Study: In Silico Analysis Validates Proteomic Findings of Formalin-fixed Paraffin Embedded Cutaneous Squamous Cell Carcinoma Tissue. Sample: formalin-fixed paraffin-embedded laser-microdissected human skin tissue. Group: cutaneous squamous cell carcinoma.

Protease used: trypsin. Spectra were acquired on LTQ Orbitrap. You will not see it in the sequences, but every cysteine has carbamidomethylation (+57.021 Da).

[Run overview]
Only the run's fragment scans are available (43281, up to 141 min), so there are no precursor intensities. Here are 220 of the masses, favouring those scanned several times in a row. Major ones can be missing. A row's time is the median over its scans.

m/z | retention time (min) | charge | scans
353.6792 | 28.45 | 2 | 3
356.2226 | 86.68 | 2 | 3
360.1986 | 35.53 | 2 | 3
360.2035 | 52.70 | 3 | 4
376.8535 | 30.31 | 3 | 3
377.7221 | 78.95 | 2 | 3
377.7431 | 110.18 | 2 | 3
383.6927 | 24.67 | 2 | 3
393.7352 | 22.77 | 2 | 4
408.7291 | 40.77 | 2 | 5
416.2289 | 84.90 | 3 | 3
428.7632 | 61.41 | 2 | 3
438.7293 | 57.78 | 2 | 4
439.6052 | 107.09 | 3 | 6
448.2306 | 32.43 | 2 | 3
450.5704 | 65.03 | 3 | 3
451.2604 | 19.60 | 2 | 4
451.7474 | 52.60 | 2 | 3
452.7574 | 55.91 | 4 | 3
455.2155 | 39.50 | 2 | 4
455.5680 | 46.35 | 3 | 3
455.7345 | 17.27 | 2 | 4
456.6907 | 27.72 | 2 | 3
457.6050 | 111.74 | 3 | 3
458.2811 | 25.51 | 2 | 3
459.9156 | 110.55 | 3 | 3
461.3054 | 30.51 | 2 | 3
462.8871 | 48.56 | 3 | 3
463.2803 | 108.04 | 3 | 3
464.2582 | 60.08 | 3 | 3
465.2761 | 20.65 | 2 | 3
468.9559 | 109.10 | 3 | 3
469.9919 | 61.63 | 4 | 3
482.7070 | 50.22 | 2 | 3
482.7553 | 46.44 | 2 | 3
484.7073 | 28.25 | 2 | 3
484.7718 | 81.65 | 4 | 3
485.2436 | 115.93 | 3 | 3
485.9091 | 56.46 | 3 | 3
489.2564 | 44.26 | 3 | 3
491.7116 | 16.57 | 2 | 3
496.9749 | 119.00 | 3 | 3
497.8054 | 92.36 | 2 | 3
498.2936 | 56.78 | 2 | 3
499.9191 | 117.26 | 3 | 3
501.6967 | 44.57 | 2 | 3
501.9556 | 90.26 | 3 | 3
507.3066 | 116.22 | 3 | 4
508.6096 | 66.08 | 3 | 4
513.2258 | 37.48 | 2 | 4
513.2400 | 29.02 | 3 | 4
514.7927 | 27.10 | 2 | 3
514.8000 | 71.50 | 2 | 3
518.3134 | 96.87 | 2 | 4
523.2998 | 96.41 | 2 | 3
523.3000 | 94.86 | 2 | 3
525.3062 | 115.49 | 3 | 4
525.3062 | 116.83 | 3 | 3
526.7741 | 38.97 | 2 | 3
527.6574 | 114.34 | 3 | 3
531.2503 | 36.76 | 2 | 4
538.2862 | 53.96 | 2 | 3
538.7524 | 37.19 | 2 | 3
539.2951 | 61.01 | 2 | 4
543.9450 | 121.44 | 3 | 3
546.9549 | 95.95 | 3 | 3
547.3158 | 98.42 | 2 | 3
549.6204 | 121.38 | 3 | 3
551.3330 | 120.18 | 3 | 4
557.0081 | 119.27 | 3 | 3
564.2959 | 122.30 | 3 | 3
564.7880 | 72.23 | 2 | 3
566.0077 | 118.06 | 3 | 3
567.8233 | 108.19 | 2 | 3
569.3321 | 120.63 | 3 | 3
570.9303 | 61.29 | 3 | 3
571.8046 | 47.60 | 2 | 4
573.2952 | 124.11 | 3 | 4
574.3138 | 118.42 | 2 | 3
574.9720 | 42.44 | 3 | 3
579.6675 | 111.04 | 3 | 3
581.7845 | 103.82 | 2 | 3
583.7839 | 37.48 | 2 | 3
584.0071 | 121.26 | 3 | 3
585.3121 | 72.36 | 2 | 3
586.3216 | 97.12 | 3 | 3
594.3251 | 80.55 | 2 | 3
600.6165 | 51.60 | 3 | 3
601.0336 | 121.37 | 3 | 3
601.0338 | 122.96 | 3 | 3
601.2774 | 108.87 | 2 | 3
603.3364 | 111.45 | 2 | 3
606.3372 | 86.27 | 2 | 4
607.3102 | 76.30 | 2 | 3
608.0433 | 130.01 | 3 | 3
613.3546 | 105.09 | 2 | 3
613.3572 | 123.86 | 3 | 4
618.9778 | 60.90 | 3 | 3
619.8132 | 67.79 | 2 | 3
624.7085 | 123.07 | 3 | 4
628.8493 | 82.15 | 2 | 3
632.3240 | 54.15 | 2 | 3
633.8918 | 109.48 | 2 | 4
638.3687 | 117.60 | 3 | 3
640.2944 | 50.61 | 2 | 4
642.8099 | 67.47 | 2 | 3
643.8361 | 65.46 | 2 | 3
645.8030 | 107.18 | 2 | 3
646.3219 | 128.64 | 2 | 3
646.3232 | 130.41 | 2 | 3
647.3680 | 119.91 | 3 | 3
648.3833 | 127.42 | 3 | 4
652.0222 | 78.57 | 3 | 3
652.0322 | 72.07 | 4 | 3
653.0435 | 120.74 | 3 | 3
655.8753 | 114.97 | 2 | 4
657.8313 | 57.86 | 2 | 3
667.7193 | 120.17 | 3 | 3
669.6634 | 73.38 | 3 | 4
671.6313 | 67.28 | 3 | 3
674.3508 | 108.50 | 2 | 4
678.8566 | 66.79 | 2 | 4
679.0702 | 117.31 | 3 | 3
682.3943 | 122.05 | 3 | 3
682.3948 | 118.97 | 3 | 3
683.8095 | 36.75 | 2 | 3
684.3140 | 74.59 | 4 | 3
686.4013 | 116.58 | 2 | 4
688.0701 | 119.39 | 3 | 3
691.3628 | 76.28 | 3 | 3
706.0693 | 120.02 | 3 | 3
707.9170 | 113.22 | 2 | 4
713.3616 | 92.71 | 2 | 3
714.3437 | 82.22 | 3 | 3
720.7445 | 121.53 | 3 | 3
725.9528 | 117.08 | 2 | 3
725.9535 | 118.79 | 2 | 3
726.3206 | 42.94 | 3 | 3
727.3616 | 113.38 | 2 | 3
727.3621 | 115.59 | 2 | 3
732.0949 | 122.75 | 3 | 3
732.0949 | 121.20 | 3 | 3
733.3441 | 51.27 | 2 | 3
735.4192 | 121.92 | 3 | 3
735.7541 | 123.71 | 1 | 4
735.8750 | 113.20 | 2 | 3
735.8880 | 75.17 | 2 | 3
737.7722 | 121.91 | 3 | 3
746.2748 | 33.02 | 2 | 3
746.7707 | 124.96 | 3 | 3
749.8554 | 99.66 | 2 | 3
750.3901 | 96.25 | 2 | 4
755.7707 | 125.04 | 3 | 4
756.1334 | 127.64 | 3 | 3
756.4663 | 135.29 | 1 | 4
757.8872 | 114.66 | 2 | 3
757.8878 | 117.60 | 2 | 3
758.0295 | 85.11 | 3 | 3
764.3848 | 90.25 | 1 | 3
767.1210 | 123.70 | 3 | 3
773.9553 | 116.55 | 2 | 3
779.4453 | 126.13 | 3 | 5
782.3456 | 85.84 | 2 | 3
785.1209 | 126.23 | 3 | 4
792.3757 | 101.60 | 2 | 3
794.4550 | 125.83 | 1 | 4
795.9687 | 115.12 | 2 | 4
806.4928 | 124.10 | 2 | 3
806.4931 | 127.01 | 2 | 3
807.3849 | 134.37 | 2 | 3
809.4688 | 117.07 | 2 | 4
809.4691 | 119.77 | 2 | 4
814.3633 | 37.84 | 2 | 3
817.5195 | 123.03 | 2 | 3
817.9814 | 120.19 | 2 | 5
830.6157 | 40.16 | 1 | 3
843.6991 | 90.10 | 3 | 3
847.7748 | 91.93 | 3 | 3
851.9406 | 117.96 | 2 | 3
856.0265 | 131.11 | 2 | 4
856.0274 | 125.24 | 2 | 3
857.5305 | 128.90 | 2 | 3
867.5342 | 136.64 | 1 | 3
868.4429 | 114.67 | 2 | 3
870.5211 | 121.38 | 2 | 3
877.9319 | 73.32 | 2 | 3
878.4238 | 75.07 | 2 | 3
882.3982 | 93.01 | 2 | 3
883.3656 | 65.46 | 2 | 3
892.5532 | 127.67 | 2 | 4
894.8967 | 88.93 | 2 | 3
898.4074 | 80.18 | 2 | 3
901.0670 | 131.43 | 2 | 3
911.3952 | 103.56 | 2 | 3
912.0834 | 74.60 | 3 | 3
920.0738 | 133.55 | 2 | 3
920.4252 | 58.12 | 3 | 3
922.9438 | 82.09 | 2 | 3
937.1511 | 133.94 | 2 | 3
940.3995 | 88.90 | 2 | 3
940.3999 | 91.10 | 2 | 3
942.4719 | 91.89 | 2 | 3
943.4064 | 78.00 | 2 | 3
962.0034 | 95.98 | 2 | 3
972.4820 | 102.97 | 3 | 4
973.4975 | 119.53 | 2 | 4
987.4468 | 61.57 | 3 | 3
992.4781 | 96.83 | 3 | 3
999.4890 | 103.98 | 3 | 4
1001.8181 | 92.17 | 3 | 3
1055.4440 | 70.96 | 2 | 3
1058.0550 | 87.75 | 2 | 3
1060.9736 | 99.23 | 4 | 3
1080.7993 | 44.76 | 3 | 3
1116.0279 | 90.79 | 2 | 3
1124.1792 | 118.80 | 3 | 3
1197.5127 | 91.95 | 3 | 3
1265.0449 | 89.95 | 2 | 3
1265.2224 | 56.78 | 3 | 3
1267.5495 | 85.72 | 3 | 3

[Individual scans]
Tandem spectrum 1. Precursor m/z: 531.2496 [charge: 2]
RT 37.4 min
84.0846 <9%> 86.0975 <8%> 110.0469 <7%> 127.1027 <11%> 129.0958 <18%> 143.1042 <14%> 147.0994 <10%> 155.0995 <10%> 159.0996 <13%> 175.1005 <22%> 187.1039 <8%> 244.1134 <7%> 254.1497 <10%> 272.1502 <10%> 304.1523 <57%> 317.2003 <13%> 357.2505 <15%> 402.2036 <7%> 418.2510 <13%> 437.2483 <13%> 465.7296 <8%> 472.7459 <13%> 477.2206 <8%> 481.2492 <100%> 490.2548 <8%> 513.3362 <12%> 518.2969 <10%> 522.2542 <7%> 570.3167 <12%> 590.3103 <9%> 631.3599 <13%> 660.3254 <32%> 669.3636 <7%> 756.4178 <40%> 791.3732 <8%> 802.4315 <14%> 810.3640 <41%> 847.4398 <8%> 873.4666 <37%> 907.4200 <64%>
Annotation:
  810.3640 y8
  907.4200 y9
  522.2542 precursor-H2O 2+
First choice: GPPPSYGGSSR, 0.60
From: RNA-binding motif protein, X chromosome (RBMX, P38159) (or a close relative), if the peptide is right

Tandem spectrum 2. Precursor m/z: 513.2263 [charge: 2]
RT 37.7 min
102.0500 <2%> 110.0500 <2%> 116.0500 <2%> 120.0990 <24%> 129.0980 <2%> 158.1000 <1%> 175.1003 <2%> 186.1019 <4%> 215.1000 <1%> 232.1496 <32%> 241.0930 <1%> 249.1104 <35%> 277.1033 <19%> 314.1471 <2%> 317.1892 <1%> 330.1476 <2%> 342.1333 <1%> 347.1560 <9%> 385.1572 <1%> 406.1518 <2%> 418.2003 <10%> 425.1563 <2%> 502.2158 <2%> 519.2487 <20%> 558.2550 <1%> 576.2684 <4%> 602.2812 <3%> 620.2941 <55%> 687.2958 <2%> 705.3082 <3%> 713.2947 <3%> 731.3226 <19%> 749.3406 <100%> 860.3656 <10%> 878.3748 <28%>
Annotation:
  418.2003 y4
  519.2487 y5
  620.2941 y6
  749.3406 y7
  878.3748 y8
  406.1518 b3
  502.2158 y5-NH3
  602.2812 y6-H2O
  731.3226 y7-H2O
  860.3656 y8-H2O
First choice: FEETTADGR, 0.99
From: Fatty acid-binding protein 5 (FABP5, Q01469)

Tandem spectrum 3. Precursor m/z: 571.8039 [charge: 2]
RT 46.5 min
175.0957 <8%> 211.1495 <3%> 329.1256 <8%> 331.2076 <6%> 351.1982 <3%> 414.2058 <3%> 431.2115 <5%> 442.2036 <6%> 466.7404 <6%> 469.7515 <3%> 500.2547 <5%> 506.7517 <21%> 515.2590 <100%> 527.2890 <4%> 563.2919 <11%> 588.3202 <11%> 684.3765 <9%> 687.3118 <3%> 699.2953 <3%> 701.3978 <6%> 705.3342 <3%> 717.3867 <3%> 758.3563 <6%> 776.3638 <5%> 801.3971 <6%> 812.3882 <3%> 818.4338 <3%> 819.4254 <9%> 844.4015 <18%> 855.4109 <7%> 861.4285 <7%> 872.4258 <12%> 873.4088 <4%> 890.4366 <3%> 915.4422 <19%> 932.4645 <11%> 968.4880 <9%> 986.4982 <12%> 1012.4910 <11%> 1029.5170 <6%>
Annotation:
  588.3202 y5
  701.3978 y6
  861.4285 y7
  932.4645 y8
  466.7404 y8 2+
  1029.5170 y9
  515.2590 y9 2+
  442.2036 b4
  812.3882 b8
  968.4880 b9
  500.2547 y4-NH3
  684.3765 y6-NH3
  844.4015 y7-NH3
  915.4422 y8-NH3
  1012.4910 y9-NH3
  506.7517 y9-NH3 2+
  563.2919 precursor-NH3 2+
  329.1256 internal PAC
  414.2058 internal AGER
First choice: IPACIAGERR, 0.99
From: Neutrophil defensin 3 (DEFA3, P59666) (or a close relative)

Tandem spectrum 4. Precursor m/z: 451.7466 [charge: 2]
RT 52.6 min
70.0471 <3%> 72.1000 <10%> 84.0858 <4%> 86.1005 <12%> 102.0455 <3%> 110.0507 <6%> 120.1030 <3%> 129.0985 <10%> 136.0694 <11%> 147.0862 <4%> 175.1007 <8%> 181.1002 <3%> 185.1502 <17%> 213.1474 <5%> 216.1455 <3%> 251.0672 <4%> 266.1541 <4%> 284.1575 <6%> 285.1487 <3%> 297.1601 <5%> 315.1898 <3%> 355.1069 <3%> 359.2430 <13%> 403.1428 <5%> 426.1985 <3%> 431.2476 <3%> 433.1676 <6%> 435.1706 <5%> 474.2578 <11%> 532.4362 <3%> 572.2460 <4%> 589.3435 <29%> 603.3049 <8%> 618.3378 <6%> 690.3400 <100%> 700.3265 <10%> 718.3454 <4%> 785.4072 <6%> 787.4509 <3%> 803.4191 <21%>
Annotation:
  359.2430 y3
  474.2578 y4
  603.3049 y5
  690.3400 y6
  803.4191 y7
  785.4072 y7-H2O
  403.1428 internal SEDA
First choice: VLSEDAIR, 0.99
From: Thymidylate kinase (DTYMK, P23919)

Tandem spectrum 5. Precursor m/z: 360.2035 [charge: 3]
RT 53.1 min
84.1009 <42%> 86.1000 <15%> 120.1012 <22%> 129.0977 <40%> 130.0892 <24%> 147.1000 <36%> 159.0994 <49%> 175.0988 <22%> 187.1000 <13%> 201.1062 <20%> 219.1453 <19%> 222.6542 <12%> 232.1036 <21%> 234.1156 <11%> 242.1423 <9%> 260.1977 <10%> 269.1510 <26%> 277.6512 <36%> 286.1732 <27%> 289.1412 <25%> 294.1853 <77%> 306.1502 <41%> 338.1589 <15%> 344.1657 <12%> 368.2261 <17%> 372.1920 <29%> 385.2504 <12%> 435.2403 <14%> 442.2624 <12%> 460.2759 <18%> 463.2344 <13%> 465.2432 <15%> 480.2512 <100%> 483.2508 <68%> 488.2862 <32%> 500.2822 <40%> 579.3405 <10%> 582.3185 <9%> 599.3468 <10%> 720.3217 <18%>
Annotation:
  294.1853 y2
  480.2512 y3
  579.3405 y4
  385.2504 b4
  500.2822 b5
  599.3468 b6
  463.2344 y3-NH3
  368.2261 b4-NH3
  483.2508 b5-NH3
  582.3185 b6-NH3
First choice: KKGADVWFK, 0.95
From: Protein S100-A8 (S100A8, P05109)

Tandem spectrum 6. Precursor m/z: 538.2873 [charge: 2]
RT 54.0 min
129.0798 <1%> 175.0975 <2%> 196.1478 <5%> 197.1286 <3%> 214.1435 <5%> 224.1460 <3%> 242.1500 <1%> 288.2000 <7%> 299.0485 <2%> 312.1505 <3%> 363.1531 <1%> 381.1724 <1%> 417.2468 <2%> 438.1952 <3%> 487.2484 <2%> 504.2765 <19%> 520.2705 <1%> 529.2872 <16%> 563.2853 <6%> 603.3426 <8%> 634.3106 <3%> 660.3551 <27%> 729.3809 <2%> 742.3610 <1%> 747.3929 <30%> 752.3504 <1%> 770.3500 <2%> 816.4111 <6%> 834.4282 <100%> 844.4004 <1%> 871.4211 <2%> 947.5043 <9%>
Annotation:
  288.2000 y2
  417.2468 y3
  504.2765 y4
  603.3426 y5
  660.3551 y6
  747.3929 y7
  834.4282 y8
  947.5043 y9
  242.1500 b2
  487.2484 y4-NH3
  729.3809 y7-H2O
  816.4111 y8-H2O
  312.1505 b3-NH3
  770.3500 b8-H2O
  529.2872 precursor-H2O 2+
First choice: QLSSGVSEIR, 0.99
From: Heat shock protein beta-1 (HSPB1, P04792)

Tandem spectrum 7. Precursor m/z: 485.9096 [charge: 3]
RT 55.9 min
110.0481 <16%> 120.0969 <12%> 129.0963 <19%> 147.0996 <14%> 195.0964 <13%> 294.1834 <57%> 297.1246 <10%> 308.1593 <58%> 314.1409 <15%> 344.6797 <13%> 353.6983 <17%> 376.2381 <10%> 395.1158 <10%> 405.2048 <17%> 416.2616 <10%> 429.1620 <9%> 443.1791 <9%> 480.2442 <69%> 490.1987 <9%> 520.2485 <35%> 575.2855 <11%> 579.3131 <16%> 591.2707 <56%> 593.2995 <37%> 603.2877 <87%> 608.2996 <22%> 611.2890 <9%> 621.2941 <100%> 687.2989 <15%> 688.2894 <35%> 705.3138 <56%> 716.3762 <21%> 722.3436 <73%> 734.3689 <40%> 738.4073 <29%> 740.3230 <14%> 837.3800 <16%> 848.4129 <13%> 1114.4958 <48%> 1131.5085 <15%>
Annotation:
  294.1834 y2
  480.2442 y4
  608.2996 y5
  722.3436 y6
  520.2485 b5
  621.2941 b6
  734.3689 b7
  848.4129 b8
  405.2048 y3-H2O
  591.2707 y5-NH3
  705.3138 y6-NH3
  1131.5085 y10-NH3
  603.2877 b6-H2O
  716.3762 b7-H2O
  593.2995 a6
First choice: LGHPDTLNQGEFK, 0.99
From: Protein S100-A9 (S100A9, P06702)

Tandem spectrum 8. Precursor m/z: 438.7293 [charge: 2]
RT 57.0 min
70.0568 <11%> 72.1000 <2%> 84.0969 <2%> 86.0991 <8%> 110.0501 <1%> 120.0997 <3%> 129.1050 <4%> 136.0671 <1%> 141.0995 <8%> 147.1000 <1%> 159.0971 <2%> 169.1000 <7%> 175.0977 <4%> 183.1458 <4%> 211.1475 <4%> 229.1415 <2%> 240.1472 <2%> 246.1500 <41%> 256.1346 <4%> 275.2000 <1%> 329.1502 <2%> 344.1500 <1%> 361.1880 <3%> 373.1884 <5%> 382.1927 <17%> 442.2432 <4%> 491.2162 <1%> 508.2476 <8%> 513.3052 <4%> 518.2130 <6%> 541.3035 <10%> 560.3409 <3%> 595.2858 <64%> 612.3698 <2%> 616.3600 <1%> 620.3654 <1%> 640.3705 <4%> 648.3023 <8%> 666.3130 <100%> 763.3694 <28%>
Annotation:
  361.1880 y3
  508.2476 y4
  595.2858 y5
  666.3130 y6
  763.3694 y7
  382.1927 y7 2+
  211.1475 b2
  344.1500 y3-NH3
  491.2162 y4-NH3
  648.3023 y6-H2O
  373.1884 y7-H2O 2+
  183.1458 a2
  86.0991 immonium L/I
First choice: LPASFDAR, 0.99
From: Cathepsin B (CTSB, P07858)

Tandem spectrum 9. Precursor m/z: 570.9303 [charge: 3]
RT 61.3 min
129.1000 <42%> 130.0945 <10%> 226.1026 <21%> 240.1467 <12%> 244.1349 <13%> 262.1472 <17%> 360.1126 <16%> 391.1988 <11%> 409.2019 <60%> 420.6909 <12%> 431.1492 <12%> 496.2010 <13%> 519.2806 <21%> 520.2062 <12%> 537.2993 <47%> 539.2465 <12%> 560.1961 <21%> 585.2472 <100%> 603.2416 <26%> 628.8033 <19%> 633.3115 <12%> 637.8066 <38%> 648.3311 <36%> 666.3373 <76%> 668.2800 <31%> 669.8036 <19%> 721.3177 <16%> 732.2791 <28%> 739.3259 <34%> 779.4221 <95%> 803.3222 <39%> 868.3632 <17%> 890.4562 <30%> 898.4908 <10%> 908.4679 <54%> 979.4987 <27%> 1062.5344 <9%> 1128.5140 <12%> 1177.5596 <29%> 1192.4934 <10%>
Annotation:
  409.2019 y3
  537.2993 y4
  666.3373 y5
  779.4221 y6
  908.4679 y7
  979.4987 y8
  669.8036 y11 2+
  585.2472 b5
  732.2791 b6
  803.3222 b7
  129.1000 y1-H2O
  391.1988 y3-H2O
  519.2806 y4-H2O
  648.3311 y5-H2O
  890.4562 y7-H2O
  1062.5344 y9-CH4SO
  1177.5596 y10-CH4SO
  637.8066 y11-CH4SO 2+
  668.2800 b6-CH4SO
  868.3632 b8-CH4SO
  560.1961 internal PDM(ox)AE
First choice: (ac)-SDKPDM(ox)AEIEKFDK, 0.99
From: Thymosin beta-4 (TMSB4X, P62328)

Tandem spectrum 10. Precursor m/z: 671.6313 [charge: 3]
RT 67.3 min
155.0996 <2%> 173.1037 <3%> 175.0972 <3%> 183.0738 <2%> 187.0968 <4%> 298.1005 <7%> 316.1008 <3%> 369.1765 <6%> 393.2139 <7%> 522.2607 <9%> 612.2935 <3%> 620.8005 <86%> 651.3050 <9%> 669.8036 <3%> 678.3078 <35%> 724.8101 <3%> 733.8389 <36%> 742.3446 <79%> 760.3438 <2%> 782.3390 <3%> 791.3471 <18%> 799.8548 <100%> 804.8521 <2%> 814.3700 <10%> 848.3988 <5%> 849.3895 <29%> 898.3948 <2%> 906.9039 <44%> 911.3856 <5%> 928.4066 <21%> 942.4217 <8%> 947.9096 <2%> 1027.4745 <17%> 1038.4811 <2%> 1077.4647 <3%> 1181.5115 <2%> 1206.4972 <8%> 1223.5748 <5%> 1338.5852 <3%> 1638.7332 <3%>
Annotation:
  522.2607 y4
  651.3050 y5
  814.3700 y6
  928.4066 y7
  1027.4745 y8
  620.8005 y10 2+
  678.3078 y11 2+
  742.3446 y12 2+
  799.8548 y13 2+
  849.3895 y14 2+
  906.9039 y15 2+
  942.4217 y16 2+
  911.3856 y7-NH3
  1223.5748 y10-NH3
  612.2935 y10-NH3 2+
  1338.5852 y11-NH3
  669.8036 y11-NH3 2+
  791.3471 y13-NH3 2+
  898.3948 y15-NH3 2+
  183.0738 b2-H2O
  298.1005 b3-H2O
  1181.5115 b11-H2O
First choice: EADVDQDGRVNYEEFAR, 0.99
From: Calmodulin-like protein 5 (CALML5, Q9NZT1)

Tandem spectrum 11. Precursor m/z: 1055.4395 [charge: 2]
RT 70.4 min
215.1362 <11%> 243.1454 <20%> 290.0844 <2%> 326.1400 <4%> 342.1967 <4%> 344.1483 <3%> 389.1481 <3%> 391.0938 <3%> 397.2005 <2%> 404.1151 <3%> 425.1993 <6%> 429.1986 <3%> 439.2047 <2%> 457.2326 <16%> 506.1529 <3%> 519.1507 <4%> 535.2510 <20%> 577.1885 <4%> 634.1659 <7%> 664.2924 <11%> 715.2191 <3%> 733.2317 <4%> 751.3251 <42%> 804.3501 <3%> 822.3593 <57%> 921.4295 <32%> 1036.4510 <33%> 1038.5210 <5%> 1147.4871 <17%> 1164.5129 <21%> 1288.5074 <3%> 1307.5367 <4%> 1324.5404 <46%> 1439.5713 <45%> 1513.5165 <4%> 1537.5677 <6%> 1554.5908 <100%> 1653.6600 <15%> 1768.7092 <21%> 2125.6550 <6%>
Annotation:
  535.2510 y4
  664.2924 y5
  751.3251 y6
  822.3593 y7
  921.4295 y8
  1036.4510 y9
  1164.5129 y10
  1324.5404 y11
  1439.5713 y12
  1554.5908 y13
  1653.6600 y14
  342.1967 b3
  804.3501 y7-H2O
  1147.4871 y10-NH3
  1537.5677 y13-NH3
  215.1362 a2
  389.1481 internal CEV
  429.1986 internal VDVD
  506.1529 internal SECE
  519.1507 internal DDCQ
First choice: LEVDVDDCQDVASECEVK, 0.99
From: Thioredoxin (TXN, P10599)

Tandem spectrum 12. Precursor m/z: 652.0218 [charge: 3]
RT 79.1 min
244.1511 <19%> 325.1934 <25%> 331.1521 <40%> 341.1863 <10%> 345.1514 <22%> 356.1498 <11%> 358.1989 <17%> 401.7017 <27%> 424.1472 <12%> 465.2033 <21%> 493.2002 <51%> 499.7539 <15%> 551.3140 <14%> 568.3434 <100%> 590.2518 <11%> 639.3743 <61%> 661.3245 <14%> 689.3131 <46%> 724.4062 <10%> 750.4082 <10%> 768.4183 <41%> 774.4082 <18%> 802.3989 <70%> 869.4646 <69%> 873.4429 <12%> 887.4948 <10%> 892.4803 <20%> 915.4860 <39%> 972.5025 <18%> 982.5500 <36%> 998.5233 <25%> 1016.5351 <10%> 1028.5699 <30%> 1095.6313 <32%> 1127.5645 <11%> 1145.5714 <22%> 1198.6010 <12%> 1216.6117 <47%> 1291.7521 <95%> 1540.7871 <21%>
Annotation:
  568.3434 y5
  639.3743 y6
  768.4183 y7
  869.4646 y8
  982.5500 y9
  1095.6313 y10
  1291.7521 y12
  892.4803 y16 2+
  972.5025 b9
  551.3140 y5-NH3
  750.4082 y7-H2O
  493.2002 internal PEEH
  590.2518 internal PEEHP
First choice: VAPEEHPVLLTEAPLNPK, 0.85
From: Actin, cytoplasmic 2 (ACTG1, P63261) (or a close relative)

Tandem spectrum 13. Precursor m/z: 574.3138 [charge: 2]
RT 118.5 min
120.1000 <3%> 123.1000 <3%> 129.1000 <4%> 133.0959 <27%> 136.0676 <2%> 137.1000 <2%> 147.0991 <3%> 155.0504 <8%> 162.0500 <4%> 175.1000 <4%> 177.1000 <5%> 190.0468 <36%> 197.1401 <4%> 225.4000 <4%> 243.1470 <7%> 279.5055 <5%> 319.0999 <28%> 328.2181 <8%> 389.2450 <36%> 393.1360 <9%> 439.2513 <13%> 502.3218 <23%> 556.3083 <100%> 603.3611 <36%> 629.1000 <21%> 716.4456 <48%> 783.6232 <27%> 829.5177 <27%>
Annotation:
  389.2450 y3
  502.3218 y4
  603.3611 y5
  716.4456 y6
  319.0999 b2
First choice: (ac)-M(ox)ELITILEK, 0.99
From: Importin subunit beta-1 (KPNB1, Q14974)

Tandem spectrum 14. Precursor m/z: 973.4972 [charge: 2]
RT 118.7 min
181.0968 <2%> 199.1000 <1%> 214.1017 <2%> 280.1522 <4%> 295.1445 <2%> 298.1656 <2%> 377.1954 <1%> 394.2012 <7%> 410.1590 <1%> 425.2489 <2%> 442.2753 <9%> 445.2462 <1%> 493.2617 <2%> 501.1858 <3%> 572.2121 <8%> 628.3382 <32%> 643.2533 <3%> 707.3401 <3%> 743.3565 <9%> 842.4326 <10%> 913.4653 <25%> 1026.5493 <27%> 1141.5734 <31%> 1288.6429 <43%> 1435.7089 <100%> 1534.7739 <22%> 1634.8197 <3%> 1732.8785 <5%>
Annotation:
  442.2753 y4
  628.3382 y6
  743.3565 y7
  842.4326 y8
  913.4653 y9
  1026.5493 y10
  1141.5734 y11
  1288.6429 y12
  1435.7089 y13
  1534.7739 y14
  1732.8785 y16
  425.2489 y4-NH3
  394.2012 b4-H2O
First choice: VNPTVFFDIAVDGEPLGR, 0.99
From: Peptidyl-prolyl cis-trans isomerase A (PPIA, P62937)

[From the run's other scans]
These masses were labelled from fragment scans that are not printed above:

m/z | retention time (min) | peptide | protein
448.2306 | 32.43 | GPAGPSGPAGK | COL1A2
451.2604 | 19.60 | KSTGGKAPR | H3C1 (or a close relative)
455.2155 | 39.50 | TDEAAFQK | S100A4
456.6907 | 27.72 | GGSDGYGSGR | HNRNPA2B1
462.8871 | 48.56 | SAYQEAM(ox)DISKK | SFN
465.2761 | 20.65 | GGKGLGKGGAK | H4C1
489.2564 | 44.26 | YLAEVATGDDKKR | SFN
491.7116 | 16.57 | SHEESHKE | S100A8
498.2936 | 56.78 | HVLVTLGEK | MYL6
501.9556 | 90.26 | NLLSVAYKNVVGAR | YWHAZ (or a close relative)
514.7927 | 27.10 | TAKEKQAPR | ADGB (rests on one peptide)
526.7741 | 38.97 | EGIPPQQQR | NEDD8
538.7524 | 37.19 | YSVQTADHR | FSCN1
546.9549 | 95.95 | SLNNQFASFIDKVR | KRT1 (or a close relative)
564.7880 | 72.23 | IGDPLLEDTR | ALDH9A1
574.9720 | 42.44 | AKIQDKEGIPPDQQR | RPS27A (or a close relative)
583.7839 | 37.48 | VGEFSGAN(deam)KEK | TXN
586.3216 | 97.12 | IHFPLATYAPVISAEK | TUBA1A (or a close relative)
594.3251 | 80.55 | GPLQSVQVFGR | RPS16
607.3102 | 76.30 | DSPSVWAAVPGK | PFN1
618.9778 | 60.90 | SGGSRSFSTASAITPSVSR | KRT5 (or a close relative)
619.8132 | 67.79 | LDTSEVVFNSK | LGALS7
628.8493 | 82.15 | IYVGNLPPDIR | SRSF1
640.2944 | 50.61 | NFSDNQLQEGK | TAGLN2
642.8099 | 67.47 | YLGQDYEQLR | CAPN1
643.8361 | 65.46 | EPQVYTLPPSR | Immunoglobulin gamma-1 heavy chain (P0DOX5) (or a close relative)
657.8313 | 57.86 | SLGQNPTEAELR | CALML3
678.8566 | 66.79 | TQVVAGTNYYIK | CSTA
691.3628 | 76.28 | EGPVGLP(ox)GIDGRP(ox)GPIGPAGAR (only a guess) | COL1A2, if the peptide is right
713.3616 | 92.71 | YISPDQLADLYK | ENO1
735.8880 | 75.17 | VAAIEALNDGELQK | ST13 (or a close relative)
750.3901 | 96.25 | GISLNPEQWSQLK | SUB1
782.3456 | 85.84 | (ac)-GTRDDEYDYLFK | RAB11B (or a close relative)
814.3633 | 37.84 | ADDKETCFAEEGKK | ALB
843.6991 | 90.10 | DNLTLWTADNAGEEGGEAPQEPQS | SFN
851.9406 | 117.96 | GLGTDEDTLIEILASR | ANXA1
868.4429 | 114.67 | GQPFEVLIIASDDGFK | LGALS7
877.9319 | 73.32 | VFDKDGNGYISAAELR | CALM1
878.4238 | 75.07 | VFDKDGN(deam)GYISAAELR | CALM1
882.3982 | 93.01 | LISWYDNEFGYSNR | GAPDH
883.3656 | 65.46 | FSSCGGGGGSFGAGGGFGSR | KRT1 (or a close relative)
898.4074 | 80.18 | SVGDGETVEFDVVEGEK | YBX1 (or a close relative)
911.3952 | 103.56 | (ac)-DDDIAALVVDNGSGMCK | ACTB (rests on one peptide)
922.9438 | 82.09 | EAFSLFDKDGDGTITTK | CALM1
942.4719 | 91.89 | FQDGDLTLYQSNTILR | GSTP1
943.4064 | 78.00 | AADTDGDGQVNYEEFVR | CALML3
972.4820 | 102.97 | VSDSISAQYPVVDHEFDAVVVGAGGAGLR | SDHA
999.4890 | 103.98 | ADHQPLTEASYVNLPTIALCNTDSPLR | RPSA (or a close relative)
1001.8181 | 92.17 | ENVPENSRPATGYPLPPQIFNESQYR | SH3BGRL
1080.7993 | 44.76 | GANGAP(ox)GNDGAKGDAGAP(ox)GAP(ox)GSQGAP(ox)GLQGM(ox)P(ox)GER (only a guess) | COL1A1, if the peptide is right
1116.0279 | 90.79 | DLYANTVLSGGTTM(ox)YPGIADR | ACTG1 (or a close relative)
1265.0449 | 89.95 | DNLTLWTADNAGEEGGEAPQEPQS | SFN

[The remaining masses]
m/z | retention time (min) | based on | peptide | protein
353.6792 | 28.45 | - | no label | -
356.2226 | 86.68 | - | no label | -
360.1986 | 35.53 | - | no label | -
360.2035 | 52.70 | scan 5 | KKGADVWFK | S100A8
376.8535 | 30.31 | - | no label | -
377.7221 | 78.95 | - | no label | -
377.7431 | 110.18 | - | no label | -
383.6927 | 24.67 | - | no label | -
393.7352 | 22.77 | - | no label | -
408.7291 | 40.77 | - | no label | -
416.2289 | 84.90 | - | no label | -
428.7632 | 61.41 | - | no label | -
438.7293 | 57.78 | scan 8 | LPASFDAR | CTSB
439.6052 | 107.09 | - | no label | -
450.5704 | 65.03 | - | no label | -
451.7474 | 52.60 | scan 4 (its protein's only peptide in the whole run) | VLSEDAIR | DTYMK (rests on one peptide)
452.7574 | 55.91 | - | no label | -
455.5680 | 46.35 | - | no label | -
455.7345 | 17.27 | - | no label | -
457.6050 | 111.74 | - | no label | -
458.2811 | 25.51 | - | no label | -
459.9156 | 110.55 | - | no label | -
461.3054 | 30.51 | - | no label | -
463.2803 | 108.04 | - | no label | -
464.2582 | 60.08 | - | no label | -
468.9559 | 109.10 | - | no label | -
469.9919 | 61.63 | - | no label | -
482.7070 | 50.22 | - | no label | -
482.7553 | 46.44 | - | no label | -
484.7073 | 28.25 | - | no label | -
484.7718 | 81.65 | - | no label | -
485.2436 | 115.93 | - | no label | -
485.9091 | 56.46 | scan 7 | LGHPDTLNQGEFK | S100A9
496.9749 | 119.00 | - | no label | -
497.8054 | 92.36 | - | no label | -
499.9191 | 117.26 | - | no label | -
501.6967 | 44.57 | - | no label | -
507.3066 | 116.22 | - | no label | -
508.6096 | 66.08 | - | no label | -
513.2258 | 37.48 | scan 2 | FEETTADGR | FABP5
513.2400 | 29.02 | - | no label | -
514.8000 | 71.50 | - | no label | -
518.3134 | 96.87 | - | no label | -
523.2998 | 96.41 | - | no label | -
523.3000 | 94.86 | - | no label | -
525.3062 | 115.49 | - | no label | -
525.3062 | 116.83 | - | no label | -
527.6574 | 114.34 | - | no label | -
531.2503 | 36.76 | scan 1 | GPPPSYGGSSR (uncertain) | RBMX (or a close relative), if the peptide is right
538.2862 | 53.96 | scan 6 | QLSSGVSEIR | HSPB1
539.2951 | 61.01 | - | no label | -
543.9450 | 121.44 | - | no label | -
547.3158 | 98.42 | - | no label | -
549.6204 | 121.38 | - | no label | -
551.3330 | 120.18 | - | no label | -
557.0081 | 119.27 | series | likely a PEG-type polymer or detergent, one of a series with steps of C2H4O | -
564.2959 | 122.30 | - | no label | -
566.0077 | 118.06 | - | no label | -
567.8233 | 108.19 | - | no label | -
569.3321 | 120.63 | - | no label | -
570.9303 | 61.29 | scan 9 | (ac)-SDKPDM(ox)AEIEKFDK | TMSB4X
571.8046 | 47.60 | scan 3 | IPACIAGERR | DEFA3 (or a close relative)
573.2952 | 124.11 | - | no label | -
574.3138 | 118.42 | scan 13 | (ac)-M(ox)ELITILEK | KPNB1
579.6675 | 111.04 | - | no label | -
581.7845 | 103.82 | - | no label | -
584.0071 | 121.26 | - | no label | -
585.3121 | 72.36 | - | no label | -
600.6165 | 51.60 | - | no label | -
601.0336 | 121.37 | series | likely a PEG-type polymer or detergent, one of a series with steps of C2H4O | -
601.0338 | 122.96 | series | likely a PEG-type polymer or detergent, one of a series with steps of C2H4O | -
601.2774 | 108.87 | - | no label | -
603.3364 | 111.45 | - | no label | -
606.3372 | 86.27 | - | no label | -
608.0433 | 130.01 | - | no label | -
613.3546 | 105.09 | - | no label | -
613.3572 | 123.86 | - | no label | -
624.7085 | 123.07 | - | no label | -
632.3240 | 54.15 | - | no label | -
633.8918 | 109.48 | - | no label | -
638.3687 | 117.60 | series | likely a PEG-type polymer or detergent, one of a series with steps of C2H4O | -
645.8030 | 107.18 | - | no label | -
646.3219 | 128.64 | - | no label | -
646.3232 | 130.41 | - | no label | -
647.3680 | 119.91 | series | likely a PEG-type polymer or detergent, one of a series with steps of C2H4O | -
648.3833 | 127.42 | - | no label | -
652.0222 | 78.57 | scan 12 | VAPEEHPVLLTEAPLNPK | ACTG1 (or a close relative)
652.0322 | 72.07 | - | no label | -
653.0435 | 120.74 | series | likely a PEG-type polymer or detergent, one of a series with steps of C2H4O | -
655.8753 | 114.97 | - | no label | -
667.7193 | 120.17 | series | likely a PEG-type polymer or detergent, one of a series with steps of C2H4O | -
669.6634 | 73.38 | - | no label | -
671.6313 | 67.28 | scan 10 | EADVDQDGRVNYEEFAR | CALML5
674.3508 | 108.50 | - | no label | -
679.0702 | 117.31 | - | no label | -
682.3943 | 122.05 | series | likely a PEG-type polymer or detergent, one of a series with steps of C2H4O | -
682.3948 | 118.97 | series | likely a PEG-type polymer or detergent, one of a series with steps of C2H4O | -
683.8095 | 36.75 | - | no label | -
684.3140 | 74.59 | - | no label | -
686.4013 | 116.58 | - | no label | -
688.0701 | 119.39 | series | likely a PEG-type polymer or detergent, one of a series with steps of C2H4O | -
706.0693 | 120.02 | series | likely a PEG-type polymer or detergent, one of a series with steps of C2H4O | -
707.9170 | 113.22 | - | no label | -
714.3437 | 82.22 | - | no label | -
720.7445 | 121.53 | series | likely a PEG-type polymer or detergent, one of a series with steps of C2H4O | -
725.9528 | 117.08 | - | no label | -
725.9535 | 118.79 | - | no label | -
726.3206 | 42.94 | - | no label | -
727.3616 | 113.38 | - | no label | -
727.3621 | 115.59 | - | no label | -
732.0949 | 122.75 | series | likely a PEG-type polymer or detergent, one of a series with steps of C2H4O | -
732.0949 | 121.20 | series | likely a PEG-type polymer or detergent, one of a series with steps of C2H4O | -
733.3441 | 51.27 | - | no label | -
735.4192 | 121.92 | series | likely a PEG-type polymer or detergent, one of a series with steps of C2H4O | -
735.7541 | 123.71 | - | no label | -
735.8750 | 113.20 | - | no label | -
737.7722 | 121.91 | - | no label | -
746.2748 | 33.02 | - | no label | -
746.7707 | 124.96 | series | likely a PEG-type polymer or detergent, one of a series with steps of C2H4O | -
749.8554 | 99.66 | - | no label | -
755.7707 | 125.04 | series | likely a PEG-type polymer or detergent, one of a series with steps of C2H4O | -
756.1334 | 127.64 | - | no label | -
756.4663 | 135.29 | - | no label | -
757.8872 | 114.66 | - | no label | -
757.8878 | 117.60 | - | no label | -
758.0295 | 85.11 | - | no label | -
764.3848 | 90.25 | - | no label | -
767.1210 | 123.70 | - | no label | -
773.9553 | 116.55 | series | likely a PEG-type polymer or detergent, one of a series with steps of C2H4O | -
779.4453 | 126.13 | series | likely a PEG-type polymer or detergent, one of a series with steps of C2H4O | -
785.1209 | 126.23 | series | likely a PEG-type polymer or detergent, one of a series with steps of C2H4O | -
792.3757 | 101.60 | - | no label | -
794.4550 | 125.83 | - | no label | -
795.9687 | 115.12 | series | likely a PEG-type polymer or detergent, one of a series with steps of C2H4O | -
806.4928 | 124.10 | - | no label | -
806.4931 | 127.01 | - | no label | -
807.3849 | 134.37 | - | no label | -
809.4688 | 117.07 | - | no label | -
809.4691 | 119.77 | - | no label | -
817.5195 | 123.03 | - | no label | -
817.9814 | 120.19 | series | likely a PEG-type polymer or detergent, one of a series with steps of C2H4O | -
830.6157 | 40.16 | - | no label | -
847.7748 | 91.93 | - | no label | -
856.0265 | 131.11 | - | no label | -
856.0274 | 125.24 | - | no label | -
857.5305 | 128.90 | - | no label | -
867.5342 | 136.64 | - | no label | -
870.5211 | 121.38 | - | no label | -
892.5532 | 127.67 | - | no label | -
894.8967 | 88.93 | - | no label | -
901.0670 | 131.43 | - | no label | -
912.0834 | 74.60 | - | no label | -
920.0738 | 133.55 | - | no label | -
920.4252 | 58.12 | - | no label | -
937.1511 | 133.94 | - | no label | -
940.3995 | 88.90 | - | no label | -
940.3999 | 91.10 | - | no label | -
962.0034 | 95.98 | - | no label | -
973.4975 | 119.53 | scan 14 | VNPTVFFDIAVDGEPLGR | PPIA
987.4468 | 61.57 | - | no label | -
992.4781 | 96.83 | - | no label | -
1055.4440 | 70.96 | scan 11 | LEVDVDDCQDVASECEVK | TXN
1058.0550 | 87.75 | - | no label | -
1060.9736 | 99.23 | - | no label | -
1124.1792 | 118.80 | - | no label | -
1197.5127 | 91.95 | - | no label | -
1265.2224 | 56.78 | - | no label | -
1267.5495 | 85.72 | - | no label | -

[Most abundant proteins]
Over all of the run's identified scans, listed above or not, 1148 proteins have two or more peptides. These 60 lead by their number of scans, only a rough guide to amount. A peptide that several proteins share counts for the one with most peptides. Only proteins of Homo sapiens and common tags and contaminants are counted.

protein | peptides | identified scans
Actin, cytoplasmic 2 (ACTG1, P63261) | 36 | 150
Albumin (ALB, P02768) | 56 | 119
Collagen alpha-1(I) chain (COL1A1, P02452) | 44 | 94
Galectin-7 (LGALS7, P47929) | 19 | 76
Filamin-A (FLNA, P21333) | 67 | 75
14-3-3 protein sigma (SFN, P31947) | 25 | 69
Alpha-enolase (ENO1, P06733) | 35 | 68
Histone H4 (H4C1, P62805) | 18 | 66
Glyceraldehyde-3-phosphate dehydrogenase (GAPDH, P04406) | 30 | 65
Keratin, type I cytoskeletal 14 (KRT14, P02533) | 36 | 61
Filaggrin (FLG, P20930) | 43 | 57
Histone H3.1 (H3C1, P68431) (or a close relative) | 17 | 57
Plectin (PLEC, Q15149) | 51 | 54
Lactotransferrin (LTF, P02788) | 43 | 53
Vimentin (VIM, P08670) | 36 | 52
Heat shock protein beta-1 (HSPB1, P04792) | 18 | 52
Heterogeneous nuclear ribonucleoproteins A2/B1 (HNRNPA2B1, P22626) | 24 | 51
Ubiquitin-ribosomal protein eS31 fusion protein (RPS27A, P62979) | 14 | 51
Keratin, type II cytoskeletal 1 (KRT1, P04264) | 26 | 50
Histone H2B type 1-D (H2BC5, P58876) (or a close relative) | 17 | 50
Collagen alpha-2(I) chain (COL1A2, P08123) | 34 | 49
Myosin-9 (MYH9, P35579) | 42 | 48
Moesin (MSN, P26038) | 33 | 48
Fructose-bisphosphate aldolase A (ALDOA, P04075) | 27 | 47
Endoplasmic reticulum chaperone BiP (HSPA5, P11021) | 32 | 45
Annexin A1 (ANXA1, P04083) | 25 | 44
Calmodulin-1 (CALM1, P0DP23) | 11 | 43
Tenascin (TNC, P24821) | 36 | 42
Heat shock protein HSP 90-beta (HSP90AB1, P08238) | 32 | 41
Myeloperoxidase (MPO, P05164) | 32 | 41
Tubulin beta-4B chain (TUBB4B, P68371) | 25 | 41
Keratin, type II cytoskeletal 6A (KRT6A, P02538) | 25 | 41
Hornerin (HRNR, Q86YZ3) | 27 | 40
Annexin A2 (ANXA2, P07355) | 21 | 40
Immunoglobulin kappa constant (IGKC, P01834) | 15 | 39
Heat shock cognate 71 kDa protein (HSPA8, P11142) | 27 | 38
Collagen alpha-1(III) chain (COL3A1, P02461) | 26 | 38
Pyruvate kinase PKM (PKM, P14618) | 26 | 38
14-3-3 protein zeta/delta (YWHAZ, P63104) | 19 | 38
Serotransferrin (TF, P02787) | 31 | 37
Histone H1.4 (H1-4, P10412) | 24 | 37
Peptidyl-prolyl cis-trans isomerase A (PPIA, P62937) | 15 | 37
Glutathione S-transferase P (GSTP1, P09211) | 18 | 36
Keratin, type I cytoskeletal 16 (KRT16, P08779) | 23 | 35
Tubulin alpha-1A chain (TUBA1A, Q71U36) (or a close relative) | 15 | 35
Protein S100-A9 (S100A9, P06702) | 12 | 35
Myosin light polypeptide 6 (MYL6, P60660) | 11 | 35
Gelsolin (GSN, P06396) | 24 | 34
Histone H2A type 1-C (H2AC6, Q93077) (or a close relative) | 18 | 34
Prothymosin alpha (PTMA, P06454) | 9 | 34
Keratin, type I cytoskeletal 9 (KRT9, P35527) | 16 | 33
Phosphoglycerate kinase 1 (PGK1, P00558) | 22 | 32
Fatty acid-binding protein 5 (FABP5, Q01469) | 15 | 32
Protein S100-A8 (S100A8, P05109) | 14 | 32
Prelamin-A/C (LMNA, P02545) | 26 | 31
Endoplasmin (HSP90B1, P14625) | 22 | 31
Heterogeneous nuclear ribonucleoprotein A1 (HNRNPA1, P09651) | 16 | 31
Brain acid soluble protein 1 (BASP1, P80723) | 19 | 30
Collagen alpha-3(VI) chain (COL6A3, P12111) | 23 | 29
Triosephosphate isomerase (TPI1, P60174) | 21 | 29